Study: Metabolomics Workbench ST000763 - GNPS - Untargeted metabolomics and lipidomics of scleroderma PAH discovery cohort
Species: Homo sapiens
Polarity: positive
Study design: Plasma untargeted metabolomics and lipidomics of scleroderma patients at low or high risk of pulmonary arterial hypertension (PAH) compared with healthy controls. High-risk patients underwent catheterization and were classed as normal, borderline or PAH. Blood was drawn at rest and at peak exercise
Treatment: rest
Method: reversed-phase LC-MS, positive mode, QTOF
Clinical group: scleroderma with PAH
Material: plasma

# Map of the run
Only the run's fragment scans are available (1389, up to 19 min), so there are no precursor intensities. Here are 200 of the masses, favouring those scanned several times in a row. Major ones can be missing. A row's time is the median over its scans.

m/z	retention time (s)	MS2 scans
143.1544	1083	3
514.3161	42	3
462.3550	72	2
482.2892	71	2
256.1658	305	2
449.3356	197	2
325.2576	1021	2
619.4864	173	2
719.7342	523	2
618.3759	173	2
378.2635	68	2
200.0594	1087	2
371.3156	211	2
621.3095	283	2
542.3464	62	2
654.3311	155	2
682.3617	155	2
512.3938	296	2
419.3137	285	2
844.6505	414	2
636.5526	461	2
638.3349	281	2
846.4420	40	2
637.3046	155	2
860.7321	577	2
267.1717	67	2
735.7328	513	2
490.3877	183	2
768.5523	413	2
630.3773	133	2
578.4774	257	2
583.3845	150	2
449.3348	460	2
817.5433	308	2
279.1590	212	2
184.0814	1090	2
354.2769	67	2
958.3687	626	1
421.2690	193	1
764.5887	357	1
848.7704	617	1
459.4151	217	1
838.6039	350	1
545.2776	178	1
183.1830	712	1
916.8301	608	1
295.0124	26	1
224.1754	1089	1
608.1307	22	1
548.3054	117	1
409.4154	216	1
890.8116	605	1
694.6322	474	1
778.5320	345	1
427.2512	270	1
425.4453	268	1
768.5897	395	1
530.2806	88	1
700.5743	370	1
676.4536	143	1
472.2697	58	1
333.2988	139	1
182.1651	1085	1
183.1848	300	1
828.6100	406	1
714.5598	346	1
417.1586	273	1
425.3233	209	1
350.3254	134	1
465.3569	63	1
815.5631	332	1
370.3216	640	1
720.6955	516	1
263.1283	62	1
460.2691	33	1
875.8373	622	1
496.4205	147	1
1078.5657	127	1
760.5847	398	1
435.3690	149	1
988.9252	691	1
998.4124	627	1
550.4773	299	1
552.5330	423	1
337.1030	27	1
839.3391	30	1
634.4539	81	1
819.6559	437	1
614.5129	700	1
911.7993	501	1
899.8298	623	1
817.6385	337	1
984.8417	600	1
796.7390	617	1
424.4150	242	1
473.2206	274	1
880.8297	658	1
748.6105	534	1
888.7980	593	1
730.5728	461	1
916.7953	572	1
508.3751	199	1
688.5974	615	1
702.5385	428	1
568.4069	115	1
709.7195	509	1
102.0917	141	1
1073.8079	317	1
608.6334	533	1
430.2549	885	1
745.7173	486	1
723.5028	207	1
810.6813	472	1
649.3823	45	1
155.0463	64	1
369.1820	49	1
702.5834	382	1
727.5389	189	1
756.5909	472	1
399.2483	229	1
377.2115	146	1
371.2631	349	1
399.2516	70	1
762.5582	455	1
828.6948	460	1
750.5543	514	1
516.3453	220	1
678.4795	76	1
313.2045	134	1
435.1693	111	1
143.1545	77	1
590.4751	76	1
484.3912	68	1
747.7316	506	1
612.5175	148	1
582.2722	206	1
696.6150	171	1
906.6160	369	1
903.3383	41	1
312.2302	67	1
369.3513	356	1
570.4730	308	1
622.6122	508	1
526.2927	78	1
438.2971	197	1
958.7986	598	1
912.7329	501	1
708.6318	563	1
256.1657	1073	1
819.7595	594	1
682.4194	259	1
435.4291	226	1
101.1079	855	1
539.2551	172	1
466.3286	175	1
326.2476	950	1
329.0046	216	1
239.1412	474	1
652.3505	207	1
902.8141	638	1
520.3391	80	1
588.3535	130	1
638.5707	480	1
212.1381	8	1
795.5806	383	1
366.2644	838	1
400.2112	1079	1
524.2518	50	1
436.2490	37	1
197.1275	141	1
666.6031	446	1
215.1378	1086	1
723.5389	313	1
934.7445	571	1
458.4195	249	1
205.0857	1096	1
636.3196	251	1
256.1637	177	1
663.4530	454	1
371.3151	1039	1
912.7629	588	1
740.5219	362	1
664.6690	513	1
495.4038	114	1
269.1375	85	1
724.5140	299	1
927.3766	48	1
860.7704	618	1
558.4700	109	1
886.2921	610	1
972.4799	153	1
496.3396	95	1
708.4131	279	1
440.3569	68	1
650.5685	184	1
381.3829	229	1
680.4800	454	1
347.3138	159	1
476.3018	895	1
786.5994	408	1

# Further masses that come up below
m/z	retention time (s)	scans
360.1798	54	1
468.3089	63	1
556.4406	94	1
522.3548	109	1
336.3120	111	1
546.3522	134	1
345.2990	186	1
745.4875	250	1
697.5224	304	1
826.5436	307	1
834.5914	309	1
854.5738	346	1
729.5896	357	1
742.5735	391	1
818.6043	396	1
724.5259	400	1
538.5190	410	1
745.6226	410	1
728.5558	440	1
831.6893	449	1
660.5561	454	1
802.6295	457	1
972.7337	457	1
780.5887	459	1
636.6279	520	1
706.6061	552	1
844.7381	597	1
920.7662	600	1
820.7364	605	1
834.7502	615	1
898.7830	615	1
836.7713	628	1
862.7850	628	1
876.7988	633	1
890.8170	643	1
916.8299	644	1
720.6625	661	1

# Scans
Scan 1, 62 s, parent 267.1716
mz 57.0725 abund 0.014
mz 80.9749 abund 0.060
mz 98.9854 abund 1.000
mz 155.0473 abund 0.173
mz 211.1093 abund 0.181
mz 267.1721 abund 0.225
Assigned ions: 211.1093 C8H20O4P+, 155.0473 C4H12O4P+, 98.9854 H4O4P+, 80.9749 H2O3P+. C12H27O4P, seen as [M+H]+; assigned to Tributyl phosphate, CCCCOP(=O)(OCCCC)OCCCC. (p = 0.92).
Ranked candidates for C12H27O4P [M+H]+:
  Tributyl phosphate, CCCCOP(=O)(OCCCC)OCCCC, p=0.92
  something else, p=0.08

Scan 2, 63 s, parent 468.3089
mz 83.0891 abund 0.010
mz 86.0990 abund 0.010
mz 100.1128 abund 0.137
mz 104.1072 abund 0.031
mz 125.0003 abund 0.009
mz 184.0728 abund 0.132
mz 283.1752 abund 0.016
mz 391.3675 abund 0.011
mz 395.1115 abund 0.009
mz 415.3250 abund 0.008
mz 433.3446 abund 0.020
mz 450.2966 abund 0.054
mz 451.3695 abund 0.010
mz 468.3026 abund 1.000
Assigned product ions: 450.2966 C22H45NO6P+, 184.0728 C5H15NO4P+, 100.1128 C6H14N+. Lipid: LPC 14:0 (C22H46NO7P, [M+H]+).

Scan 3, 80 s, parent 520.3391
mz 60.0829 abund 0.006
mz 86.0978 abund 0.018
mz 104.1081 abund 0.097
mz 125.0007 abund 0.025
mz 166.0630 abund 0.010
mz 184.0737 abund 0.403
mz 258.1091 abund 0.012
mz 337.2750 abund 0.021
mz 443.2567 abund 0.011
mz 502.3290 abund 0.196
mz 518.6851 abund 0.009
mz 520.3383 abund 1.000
lysophosphatidylcholine; LPC 18:2; C26H50NO7P; [M+H]+. The chain is known only by its carbons and double bonds.

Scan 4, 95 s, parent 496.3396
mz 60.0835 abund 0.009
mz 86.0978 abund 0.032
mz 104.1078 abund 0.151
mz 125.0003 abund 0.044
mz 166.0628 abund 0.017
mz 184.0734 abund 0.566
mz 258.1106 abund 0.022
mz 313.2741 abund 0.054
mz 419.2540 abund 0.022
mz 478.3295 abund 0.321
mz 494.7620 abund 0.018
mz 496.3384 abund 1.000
Peaks explained: 478.3295 C24H49NO6P+, 184.0734 C5H15NO4P+. lysophosphatidylcholine; LPC 16:0; C24H50NO7P; [M+H]+.

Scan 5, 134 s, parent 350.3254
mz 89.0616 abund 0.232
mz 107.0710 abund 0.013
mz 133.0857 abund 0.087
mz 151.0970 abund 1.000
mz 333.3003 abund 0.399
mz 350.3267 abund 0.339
Fragment formulas: 333.3003 C19H41O4+, 151.0970 C6H15O4+. [M+NH4]+ of C19H40O4; a weak lead is 2-[2-(2-tridecoxyethoxy)ethoxy]ethanol, CCCCCCCCCCCCCOCCOCCOCCO or something close to it. (p = 0.51)

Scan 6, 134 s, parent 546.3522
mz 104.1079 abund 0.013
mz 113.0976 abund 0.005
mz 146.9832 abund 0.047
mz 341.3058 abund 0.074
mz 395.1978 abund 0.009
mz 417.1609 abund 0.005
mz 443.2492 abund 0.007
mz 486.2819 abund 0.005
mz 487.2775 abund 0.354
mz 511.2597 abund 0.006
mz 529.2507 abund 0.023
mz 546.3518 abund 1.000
The precursor loses C3H9N (trimethylamine) to 487.2775. Characteristic ions: 104.1079 choline. Level 3: C26H54NO7P | [M+Na]+ | LPC 18:0 or isomer.

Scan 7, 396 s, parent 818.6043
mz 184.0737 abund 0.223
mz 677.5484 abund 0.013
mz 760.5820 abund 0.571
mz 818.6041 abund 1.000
Tentatively the lipid PC O-40:7 (C48H84NO7P, [M+H]+). (p = 0.70)

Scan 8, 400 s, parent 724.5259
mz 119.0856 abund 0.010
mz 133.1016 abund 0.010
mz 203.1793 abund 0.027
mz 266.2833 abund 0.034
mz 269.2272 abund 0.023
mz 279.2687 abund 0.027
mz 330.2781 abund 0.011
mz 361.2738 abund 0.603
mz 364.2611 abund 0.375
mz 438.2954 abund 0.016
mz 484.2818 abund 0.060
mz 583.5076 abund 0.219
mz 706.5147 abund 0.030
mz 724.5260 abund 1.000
Fragments: 706.5147 C41H73NO6P+, 583.5076 C39H67O3+, 484.2818 C25H43NO6P+, 364.2611 C18H39NO4P+, 361.2738 C23H37O3+, 266.2833 C18H36N+. Tentatively the lipid PE O-36:5 (C41H74NO7P, [M+H]+). (p = 0.59)

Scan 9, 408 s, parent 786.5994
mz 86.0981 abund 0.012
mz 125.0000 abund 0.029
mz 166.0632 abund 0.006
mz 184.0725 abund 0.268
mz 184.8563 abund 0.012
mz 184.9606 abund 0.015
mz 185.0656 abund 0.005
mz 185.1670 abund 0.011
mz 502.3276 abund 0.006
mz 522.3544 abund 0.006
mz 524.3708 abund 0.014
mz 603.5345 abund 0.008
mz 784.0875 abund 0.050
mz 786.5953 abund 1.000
phosphatidylcholine; PC 36:2; C44H84NO8P; [M+H]+. Only the total of carbons and double bonds is known.

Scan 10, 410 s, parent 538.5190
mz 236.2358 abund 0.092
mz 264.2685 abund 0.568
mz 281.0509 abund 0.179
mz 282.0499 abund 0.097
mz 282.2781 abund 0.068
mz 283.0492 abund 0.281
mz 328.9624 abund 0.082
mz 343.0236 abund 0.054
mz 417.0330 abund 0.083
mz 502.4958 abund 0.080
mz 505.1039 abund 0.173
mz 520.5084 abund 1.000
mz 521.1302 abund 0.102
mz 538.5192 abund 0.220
Fragment formulas: 520.5084 C34H66NO2+, 502.4958 C34H64NO+, 264.2685 C18H34N+. Lipid: Cer 18:1;O2/16:0 (C34H67NO3, [M+H]+). Double-bond positions are not determined.

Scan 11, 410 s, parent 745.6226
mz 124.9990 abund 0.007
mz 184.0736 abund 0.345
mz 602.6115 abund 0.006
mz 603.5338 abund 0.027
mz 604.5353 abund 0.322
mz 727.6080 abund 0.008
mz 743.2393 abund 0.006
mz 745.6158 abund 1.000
[M+H]+ of SM 37:1;O2, C42H85N2O6P (rule-based lipid annotation).

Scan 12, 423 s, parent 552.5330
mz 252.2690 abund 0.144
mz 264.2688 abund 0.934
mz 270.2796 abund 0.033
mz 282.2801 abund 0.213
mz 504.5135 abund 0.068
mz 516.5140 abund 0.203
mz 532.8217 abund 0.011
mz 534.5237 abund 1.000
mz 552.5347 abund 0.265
Assigned ions: 534.5237 C35H68NO2+, 264.2688 C18H34N+. Lipid: Cer 18:1;O2/17:0 (C35H69NO3, [M+H]+).

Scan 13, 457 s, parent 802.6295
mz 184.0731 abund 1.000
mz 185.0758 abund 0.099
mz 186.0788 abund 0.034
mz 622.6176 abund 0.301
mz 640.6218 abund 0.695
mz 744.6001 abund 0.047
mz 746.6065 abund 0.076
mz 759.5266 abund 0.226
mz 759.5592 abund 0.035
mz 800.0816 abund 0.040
Fragment formulas: 746.6065 C42H85NO7P+, 640.6218 C40H82NO4+, 622.6176 C40H80NO3+, 184.0731 C5H15NO4P+. phosphatidylcholine; PC 37:1; C45H88NO8P; [M+H]+. Sum composition; the individual chains are not resolved.

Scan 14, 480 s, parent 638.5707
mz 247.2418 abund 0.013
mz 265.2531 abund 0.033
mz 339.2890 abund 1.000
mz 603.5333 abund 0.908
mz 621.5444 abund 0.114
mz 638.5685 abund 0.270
Assigned product ions: 603.5333 C39H71O4+, 339.2890 C21H39O3+. [M+NH4]+ of DG 18:1_18:1, C39H72O5 (rule-based lipid annotation).

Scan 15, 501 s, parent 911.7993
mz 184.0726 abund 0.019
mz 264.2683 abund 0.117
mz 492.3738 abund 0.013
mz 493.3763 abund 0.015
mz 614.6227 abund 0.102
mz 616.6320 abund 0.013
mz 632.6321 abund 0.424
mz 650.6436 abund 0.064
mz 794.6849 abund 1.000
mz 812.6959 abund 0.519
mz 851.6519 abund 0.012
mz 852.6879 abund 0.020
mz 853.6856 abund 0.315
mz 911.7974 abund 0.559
Peaks explained: 812.6959 C48H94NO8+, 794.6849 C48H92NO7+. Tentatively the lipid HexCer 48:2;O2 (C54H103NO8, [M+NH4]+). (p = 0.56)

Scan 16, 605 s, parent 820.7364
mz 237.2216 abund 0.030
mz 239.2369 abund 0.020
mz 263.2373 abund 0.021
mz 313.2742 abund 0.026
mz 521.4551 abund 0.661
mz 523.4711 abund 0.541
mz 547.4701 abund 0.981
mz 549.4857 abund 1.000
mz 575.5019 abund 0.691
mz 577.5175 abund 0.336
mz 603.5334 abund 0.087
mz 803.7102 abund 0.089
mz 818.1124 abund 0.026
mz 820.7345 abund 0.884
Fragments: 575.5019 C37H67O4+, 549.4857 C35H65O4+, 547.4701 C35H63O4+. [M+NH4]+ of TG 48:2, C51H94O6 (rule-based lipid annotation).

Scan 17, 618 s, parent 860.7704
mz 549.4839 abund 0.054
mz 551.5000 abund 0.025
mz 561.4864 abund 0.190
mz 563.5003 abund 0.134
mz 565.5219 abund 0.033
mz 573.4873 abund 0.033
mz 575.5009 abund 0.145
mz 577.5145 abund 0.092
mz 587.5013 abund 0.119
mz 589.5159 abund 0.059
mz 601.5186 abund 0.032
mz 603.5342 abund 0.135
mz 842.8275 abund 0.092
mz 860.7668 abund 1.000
Fragments: 603.5342 C39H71O4+, 587.5013 C38H67O4+, 575.5009 C37H67O4+, 573.4873 C37H65O4+, 565.5219 C36H69O4+, 561.4864 C36H65O4+. triacylglycerol; TG 51:3; C54H98O6; [M+NH4]+. Only the total of carbons and double bonds is known.

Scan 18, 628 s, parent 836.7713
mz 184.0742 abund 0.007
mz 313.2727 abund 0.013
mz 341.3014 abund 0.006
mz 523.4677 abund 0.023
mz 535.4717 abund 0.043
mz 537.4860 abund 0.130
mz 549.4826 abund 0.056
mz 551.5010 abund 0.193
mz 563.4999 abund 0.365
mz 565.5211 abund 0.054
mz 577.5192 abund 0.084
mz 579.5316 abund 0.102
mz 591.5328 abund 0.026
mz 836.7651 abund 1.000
Assigned product ions: 577.5192 C37H69O4+, 565.5211 C36H69O4+, 551.5010 C35H67O4+, 537.4860 C34H65O4+. triacylglycerol; TG 49:1; C52H98O6; [M+NH4]+.

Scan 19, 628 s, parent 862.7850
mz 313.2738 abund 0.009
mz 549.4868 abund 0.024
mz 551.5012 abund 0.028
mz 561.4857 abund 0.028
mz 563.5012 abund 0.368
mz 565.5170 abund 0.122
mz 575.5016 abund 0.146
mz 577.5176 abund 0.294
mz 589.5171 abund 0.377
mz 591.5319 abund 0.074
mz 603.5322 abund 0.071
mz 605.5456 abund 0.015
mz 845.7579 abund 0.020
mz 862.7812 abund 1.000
Fragment formulas: 589.5171 C38H69O4+, 563.5012 C36H67O4+. Level 3: TG 51:2 | C54H100O6 | [M+NH4]+.

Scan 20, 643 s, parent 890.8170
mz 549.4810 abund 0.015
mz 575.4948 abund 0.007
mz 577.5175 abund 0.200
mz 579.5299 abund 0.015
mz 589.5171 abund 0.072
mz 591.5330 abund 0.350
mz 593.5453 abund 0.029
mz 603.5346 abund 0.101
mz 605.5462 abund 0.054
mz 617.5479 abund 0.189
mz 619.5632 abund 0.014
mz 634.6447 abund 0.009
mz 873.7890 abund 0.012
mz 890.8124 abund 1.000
Assigned product ions: 617.5479 C40H73O4+, 603.5346 C39H71O4+, 591.5330 C38H71O4+, 577.5175 C37H69O4+. Lipid: TG 53:2 (C56H104O6, [M+NH4]+).

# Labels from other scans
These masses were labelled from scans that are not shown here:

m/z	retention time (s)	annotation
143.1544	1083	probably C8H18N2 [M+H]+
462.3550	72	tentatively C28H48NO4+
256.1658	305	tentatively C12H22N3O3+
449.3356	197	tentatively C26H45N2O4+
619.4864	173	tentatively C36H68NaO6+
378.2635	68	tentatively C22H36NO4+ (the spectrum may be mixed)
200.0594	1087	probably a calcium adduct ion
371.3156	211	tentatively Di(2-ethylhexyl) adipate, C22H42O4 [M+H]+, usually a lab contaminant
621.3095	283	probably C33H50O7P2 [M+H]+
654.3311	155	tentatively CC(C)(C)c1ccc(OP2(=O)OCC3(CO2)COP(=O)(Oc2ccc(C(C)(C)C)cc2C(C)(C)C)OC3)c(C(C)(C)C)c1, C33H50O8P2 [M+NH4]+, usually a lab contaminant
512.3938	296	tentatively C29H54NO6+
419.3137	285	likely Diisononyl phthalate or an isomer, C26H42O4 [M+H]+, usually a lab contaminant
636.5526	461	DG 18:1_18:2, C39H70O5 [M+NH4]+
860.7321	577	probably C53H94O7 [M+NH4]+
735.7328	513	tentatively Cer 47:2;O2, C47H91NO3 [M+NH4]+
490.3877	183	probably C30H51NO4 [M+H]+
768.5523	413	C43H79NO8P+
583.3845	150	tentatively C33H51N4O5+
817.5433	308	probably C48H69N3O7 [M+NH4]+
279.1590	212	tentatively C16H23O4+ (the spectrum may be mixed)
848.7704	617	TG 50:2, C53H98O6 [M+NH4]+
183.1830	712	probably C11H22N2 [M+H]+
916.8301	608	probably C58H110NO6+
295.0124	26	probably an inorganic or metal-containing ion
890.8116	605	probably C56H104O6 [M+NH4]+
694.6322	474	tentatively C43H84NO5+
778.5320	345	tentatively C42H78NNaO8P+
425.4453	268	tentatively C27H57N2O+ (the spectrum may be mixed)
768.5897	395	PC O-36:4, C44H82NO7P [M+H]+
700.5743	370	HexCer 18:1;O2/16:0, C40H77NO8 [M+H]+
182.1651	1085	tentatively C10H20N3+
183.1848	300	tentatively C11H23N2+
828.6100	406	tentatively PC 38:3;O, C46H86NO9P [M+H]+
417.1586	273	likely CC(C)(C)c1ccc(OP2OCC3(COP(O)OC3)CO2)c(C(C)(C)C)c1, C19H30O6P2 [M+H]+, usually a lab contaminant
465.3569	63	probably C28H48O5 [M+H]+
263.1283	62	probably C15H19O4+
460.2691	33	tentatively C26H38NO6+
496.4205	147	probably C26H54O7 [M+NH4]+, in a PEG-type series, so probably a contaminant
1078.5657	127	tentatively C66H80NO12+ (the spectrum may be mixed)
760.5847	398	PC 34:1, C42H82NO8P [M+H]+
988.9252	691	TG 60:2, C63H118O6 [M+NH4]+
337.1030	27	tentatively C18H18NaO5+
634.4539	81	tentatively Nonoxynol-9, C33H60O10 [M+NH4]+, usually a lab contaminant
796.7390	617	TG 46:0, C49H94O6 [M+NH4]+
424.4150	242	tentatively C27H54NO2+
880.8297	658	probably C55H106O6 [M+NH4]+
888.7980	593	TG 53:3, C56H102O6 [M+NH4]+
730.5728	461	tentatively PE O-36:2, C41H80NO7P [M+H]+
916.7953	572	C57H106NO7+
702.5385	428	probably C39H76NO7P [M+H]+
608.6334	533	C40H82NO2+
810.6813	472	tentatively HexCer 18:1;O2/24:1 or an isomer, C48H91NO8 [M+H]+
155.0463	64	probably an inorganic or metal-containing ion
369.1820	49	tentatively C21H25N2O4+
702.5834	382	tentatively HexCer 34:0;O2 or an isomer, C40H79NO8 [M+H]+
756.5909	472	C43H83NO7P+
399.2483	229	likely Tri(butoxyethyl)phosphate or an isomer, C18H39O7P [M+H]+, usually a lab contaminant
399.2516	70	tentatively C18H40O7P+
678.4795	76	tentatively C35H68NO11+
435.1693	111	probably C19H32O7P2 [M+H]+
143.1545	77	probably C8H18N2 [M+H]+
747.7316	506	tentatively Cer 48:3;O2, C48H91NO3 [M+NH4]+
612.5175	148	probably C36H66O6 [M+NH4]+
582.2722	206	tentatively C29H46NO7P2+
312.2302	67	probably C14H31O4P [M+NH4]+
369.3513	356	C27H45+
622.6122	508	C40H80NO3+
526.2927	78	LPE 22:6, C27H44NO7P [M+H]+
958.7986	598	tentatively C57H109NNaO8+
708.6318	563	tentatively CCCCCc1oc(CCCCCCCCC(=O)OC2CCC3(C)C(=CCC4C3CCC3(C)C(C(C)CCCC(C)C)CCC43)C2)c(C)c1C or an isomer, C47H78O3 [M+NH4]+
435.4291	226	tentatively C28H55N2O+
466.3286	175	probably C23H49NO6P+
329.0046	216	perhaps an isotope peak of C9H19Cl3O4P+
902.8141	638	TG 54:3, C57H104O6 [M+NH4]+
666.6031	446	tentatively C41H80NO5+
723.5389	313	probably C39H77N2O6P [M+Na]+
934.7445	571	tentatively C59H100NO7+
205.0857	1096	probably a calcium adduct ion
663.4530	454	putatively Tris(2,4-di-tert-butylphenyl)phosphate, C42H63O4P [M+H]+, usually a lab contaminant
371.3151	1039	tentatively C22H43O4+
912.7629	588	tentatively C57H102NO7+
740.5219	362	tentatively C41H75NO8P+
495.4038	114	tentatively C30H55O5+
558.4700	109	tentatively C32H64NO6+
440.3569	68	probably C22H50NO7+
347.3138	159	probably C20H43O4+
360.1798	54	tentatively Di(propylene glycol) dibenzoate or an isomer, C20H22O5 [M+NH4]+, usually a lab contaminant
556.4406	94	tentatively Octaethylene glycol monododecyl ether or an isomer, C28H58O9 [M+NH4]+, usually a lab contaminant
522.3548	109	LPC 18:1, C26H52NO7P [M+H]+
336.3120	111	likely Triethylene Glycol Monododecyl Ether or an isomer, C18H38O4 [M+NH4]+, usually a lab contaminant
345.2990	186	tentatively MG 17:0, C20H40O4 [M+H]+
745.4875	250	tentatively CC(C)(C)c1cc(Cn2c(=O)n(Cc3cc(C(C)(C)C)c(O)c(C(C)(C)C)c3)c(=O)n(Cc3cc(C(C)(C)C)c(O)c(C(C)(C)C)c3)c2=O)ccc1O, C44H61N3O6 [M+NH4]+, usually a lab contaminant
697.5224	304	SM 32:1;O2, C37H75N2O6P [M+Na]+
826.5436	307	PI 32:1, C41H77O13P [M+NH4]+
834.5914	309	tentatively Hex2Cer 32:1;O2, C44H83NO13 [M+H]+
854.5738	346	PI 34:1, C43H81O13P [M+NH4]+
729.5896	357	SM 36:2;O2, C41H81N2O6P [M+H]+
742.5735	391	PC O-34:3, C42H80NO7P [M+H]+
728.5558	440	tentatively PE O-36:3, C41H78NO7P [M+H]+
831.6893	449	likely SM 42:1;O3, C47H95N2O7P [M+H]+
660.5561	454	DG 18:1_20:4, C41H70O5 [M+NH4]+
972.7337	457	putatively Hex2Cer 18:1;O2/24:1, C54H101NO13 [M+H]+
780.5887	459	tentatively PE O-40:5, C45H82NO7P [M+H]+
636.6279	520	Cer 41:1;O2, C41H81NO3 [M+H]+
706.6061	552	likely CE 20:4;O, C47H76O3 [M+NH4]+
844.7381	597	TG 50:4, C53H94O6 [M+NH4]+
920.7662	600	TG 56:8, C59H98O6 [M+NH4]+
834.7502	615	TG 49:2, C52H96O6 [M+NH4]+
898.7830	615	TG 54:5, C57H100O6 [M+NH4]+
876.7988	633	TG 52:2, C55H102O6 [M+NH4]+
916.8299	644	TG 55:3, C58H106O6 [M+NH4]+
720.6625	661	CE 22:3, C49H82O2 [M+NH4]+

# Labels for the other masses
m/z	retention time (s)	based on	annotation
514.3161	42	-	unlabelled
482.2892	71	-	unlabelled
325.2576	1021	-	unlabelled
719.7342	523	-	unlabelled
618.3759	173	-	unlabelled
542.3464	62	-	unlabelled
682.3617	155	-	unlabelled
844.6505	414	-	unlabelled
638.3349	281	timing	probably [M+NH4]+ of the molecule that gives 621.3095 (C33H50O7P2)
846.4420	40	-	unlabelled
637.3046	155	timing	probably [M+H]+ of the molecule that gives 654.3311 (C33H50O8P2), usually a lab contaminant
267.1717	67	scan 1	Tributyl phosphate, C12H27O4P [M+H]+, usually a lab contaminant
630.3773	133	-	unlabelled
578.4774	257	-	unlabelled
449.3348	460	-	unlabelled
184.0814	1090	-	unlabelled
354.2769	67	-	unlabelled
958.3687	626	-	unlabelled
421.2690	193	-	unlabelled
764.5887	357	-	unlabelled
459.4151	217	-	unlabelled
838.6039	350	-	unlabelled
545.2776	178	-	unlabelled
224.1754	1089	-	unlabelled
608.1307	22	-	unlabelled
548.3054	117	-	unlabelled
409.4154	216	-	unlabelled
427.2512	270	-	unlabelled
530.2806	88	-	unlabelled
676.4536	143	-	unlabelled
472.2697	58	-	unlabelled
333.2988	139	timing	probably [M+H]+ of the molecule that gives 350.3254 (tentatively 2-[2-(2-tridecoxyethoxy)ethoxy]ethanol or an isomer), usually a lab contaminant
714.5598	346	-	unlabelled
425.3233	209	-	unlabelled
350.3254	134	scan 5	tentatively 2-[2-(2-tridecoxyethoxy)ethoxy]ethanol or an isomer, C19H40O4 [M+NH4]+, usually a lab contaminant
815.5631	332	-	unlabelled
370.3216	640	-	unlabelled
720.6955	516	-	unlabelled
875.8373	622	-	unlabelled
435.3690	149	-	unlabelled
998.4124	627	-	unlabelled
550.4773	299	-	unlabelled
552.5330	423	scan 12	Cer 18:1;O2/17:0, C35H69NO3 [M+H]+
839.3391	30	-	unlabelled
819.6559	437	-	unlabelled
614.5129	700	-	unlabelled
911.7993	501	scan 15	tentatively HexCer 48:2;O2, C54H103NO8 [M+NH4]+
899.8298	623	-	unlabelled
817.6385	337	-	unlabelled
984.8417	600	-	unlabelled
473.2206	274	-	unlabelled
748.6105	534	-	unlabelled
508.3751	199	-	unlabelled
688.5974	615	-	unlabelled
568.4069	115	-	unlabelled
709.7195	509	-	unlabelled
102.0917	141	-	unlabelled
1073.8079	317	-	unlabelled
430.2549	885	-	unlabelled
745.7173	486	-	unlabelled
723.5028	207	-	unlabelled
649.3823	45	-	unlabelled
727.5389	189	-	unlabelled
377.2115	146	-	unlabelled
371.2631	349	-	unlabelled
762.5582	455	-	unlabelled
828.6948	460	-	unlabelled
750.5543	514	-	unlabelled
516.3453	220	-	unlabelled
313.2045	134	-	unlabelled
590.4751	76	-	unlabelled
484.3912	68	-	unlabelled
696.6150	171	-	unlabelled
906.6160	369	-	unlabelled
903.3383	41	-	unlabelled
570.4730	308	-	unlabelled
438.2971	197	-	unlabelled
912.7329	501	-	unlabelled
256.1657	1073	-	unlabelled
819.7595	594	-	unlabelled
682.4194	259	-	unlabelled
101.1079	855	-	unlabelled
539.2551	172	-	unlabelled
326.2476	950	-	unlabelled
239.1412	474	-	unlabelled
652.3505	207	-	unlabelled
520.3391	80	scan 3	LPC 18:2, C26H50NO7P [M+H]+
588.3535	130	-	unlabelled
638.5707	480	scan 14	DG 18:1_18:1, C39H72O5 [M+NH4]+
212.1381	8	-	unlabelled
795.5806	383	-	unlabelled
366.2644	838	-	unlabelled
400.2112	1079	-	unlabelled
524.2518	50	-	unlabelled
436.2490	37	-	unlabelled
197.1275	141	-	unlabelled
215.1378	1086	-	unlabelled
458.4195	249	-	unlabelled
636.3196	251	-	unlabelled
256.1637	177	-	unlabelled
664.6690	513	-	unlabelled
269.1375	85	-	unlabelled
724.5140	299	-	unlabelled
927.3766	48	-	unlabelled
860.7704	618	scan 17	TG 51:3, C54H98O6 [M+NH4]+
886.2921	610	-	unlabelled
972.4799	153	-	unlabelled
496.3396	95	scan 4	LPC 16:0, C24H50NO7P [M+H]+
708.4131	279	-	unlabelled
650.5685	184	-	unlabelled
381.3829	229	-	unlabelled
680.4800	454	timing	probably [M+NH4]+ of the molecule that gives 663.4530 (putatively Tris(2,4-di-tert-butylphenyl)phosphate), usually a lab contaminant
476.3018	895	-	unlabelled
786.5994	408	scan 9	PC 36:2, C44H84NO8P [M+H]+
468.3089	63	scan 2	LPC 14:0, C22H46NO7P [M+H]+
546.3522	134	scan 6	tentatively LPC 18:0 or an isomer, C26H54NO7P [M+Na]+
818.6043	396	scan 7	tentatively PC O-40:7, C48H84NO7P [M+H]+
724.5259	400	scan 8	tentatively PE O-36:5, C41H74NO7P [M+H]+
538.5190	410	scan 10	Cer 18:1;O2/16:0, C34H67NO3 [M+H]+
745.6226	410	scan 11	SM 37:1;O2, C42H85N2O6P [M+H]+
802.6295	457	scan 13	PC 37:1, C45H88NO8P [M+H]+
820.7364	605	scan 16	TG 48:2, C51H94O6 [M+NH4]+
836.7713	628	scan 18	TG 49:1, C52H98O6 [M+NH4]+
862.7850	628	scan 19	TG 51:2, C54H100O6 [M+NH4]+
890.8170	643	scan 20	TG 53:2, C56H104O6 [M+NH4]+

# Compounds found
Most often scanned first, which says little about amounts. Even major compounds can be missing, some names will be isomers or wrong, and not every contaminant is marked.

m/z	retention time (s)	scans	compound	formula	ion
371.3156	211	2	tentatively Di(2-ethylhexyl) adipate, usually a lab contaminant	C22H42O4	[M+H]+
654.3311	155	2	tentatively CC(C)(C)c1ccc(OP2(=O)OCC3(CO2)COP(=O)(Oc2ccc(C(C)(C)C)cc2C(C)(C)C)OC3)c(C(C)(C)C)c1, usually a lab contaminant	C33H50O8P2	[M+NH4]+
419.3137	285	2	likely Diisononyl phthalate or an isomer, usually a lab contaminant	C26H42O4	[M+H]+
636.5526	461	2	DG 18:1_18:2	C39H70O5	[M+NH4]+
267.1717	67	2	Tributyl phosphate, usually a lab contaminant	C12H27O4P	[M+H]+
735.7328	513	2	tentatively Cer 47:2;O2	C47H91NO3	[M+NH4]+
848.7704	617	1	TG 50:2	C53H98O6	[M+NH4]+
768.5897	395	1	PC O-36:4	C44H82NO7P	[M+H]+
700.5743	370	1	HexCer 18:1;O2/16:0	C40H77NO8	[M+H]+
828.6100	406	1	tentatively PC 38:3;O	C46H86NO9P	[M+H]+
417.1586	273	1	likely CC(C)(C)c1ccc(OP2OCC3(COP(O)OC3)CO2)c(C(C)(C)C)c1, usually a lab contaminant	C19H30O6P2	[M+H]+
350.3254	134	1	tentatively 2-[2-(2-tridecoxyethoxy)ethoxy]ethanol or an isomer, usually a lab contaminant	C19H40O4	[M+NH4]+
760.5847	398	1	PC 34:1	C42H82NO8P	[M+H]+
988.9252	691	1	TG 60:2	C63H118O6	[M+NH4]+
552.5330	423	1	Cer 18:1;O2/17:0	C35H69NO3	[M+H]+
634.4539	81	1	tentatively Nonoxynol-9, usually a lab contaminant	C33H60O10	[M+NH4]+
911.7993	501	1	tentatively HexCer 48:2;O2	C54H103NO8	[M+NH4]+
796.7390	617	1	TG 46:0	C49H94O6	[M+NH4]+
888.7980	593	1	TG 53:3	C56H102O6	[M+NH4]+
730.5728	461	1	tentatively PE O-36:2	C41H80NO7P	[M+H]+
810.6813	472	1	tentatively HexCer 18:1;O2/24:1 or an isomer	C48H91NO8	[M+H]+
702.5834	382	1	tentatively HexCer 34:0;O2 or an isomer	C40H79NO8	[M+H]+
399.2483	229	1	likely Tri(butoxyethyl)phosphate or an isomer, usually a lab contaminant	C18H39O7P	[M+H]+
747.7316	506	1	tentatively Cer 48:3;O2	C48H91NO3	[M+NH4]+
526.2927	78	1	LPE 22:6	C27H44NO7P	[M+H]+
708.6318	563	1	tentatively CCCCCc1oc(CCCCCCCCC(=O)OC2CCC3(C)C(=CCC4C3CCC3(C)C(C(C)CCCC(C)C)CCC43)C2)c(C)c1C or an isomer	C47H78O3	[M+NH4]+
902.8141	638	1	TG 54:3	C57H104O6	[M+NH4]+
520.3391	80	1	LPC 18:2	C26H50NO7P	[M+H]+
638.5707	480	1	DG 18:1_18:1	C39H72O5	[M+NH4]+
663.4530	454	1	putatively Tris(2,4-di-tert-butylphenyl)phosphate, usually a lab contaminant	C42H63O4P	[M+H]+
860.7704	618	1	TG 51:3	C54H98O6	[M+NH4]+
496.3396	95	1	LPC 16:0	C24H50NO7P	[M+H]+
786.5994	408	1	PC 36:2	C44H84NO8P	[M+H]+
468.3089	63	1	LPC 14:0	C22H46NO7P	[M+H]+
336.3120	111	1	likely Triethylene Glycol Monododecyl Ether or an isomer, usually a lab contaminant	C18H38O4	[M+NH4]+
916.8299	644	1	TG 55:3	C58H106O6	[M+NH4]+
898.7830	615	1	TG 54:5	C57H100O6	[M+NH4]+
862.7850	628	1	TG 51:2	C54H100O6	[M+NH4]+
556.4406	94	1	tentatively Octaethylene glycol monododecyl ether or an isomer, usually a lab contaminant	C28H58O9	[M+NH4]+
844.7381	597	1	TG 50:4	C53H94O6	[M+NH4]+
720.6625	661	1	CE 22:3	C49H82O2	[M+NH4]+
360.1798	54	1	tentatively Di(propylene glycol) dibenzoate or an isomer, usually a lab contaminant	C20H22O5	[M+NH4]+
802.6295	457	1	PC 37:1	C45H88NO8P	[M+H]+
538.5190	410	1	Cer 18:1;O2/16:0	C34H67NO3	[M+H]+
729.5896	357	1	SM 36:2;O2	C41H81N2O6P	[M+H]+
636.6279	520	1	Cer 41:1;O2	C41H81NO3	[M+H]+
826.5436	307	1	PI 32:1	C41H77O13P	[M+NH4]+
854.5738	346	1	PI 34:1	C43H81O13P	[M+NH4]+
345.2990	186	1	tentatively MG 17:0	C20H40O4	[M+H]+
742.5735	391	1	PC O-34:3	C42H80NO7P	[M+H]+
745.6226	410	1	SM 37:1;O2	C42H85N2O6P	[M+H]+
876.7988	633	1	TG 52:2	C55H102O6	[M+NH4]+
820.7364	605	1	TG 48:2	C51H94O6	[M+NH4]+
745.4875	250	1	tentatively CC(C)(C)c1cc(Cn2c(=O)n(Cc3cc(C(C)(C)C)c(O)c(C(C)(C)C)c3)c(=O)n(Cc3cc(C(C)(C)C)c(O)c(C(C)(C)C)c3)c2=O)ccc1O, usually a lab contaminant	C44H61N3O6	[M+NH4]+
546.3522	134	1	tentatively LPC 18:0 or an isomer	C26H54NO7P	[M+Na]+
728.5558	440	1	tentatively PE O-36:3	C41H78NO7P	[M+H]+
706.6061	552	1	likely CE 20:4;O	C47H76O3	[M+NH4]+
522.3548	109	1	LPC 18:1	C26H52NO7P	[M+H]+
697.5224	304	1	SM 32:1;O2	C37H75N2O6P	[M+Na]+
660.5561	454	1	DG 18:1_20:4	C41H70O5	[M+NH4]+
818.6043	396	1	tentatively PC O-40:7	C48H84NO7P	[M+H]+
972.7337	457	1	putatively Hex2Cer 18:1;O2/24:1	C54H101NO13	[M+H]+
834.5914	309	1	tentatively Hex2Cer 32:1;O2	C44H83NO13	[M+H]+
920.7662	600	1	TG 56:8	C59H98O6	[M+NH4]+
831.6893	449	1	likely SM 42:1;O3	C47H95N2O7P	[M+H]+
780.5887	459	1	tentatively PE O-40:5	C45H82NO7P	[M+H]+
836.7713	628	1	TG 49:1	C52H98O6	[M+NH4]+
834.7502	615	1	TG 49:2	C52H96O6	[M+NH4]+
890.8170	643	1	TG 53:2	C56H104O6	[M+NH4]+
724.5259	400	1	tentatively PE O-36:5	C41H74NO7P	[M+H]+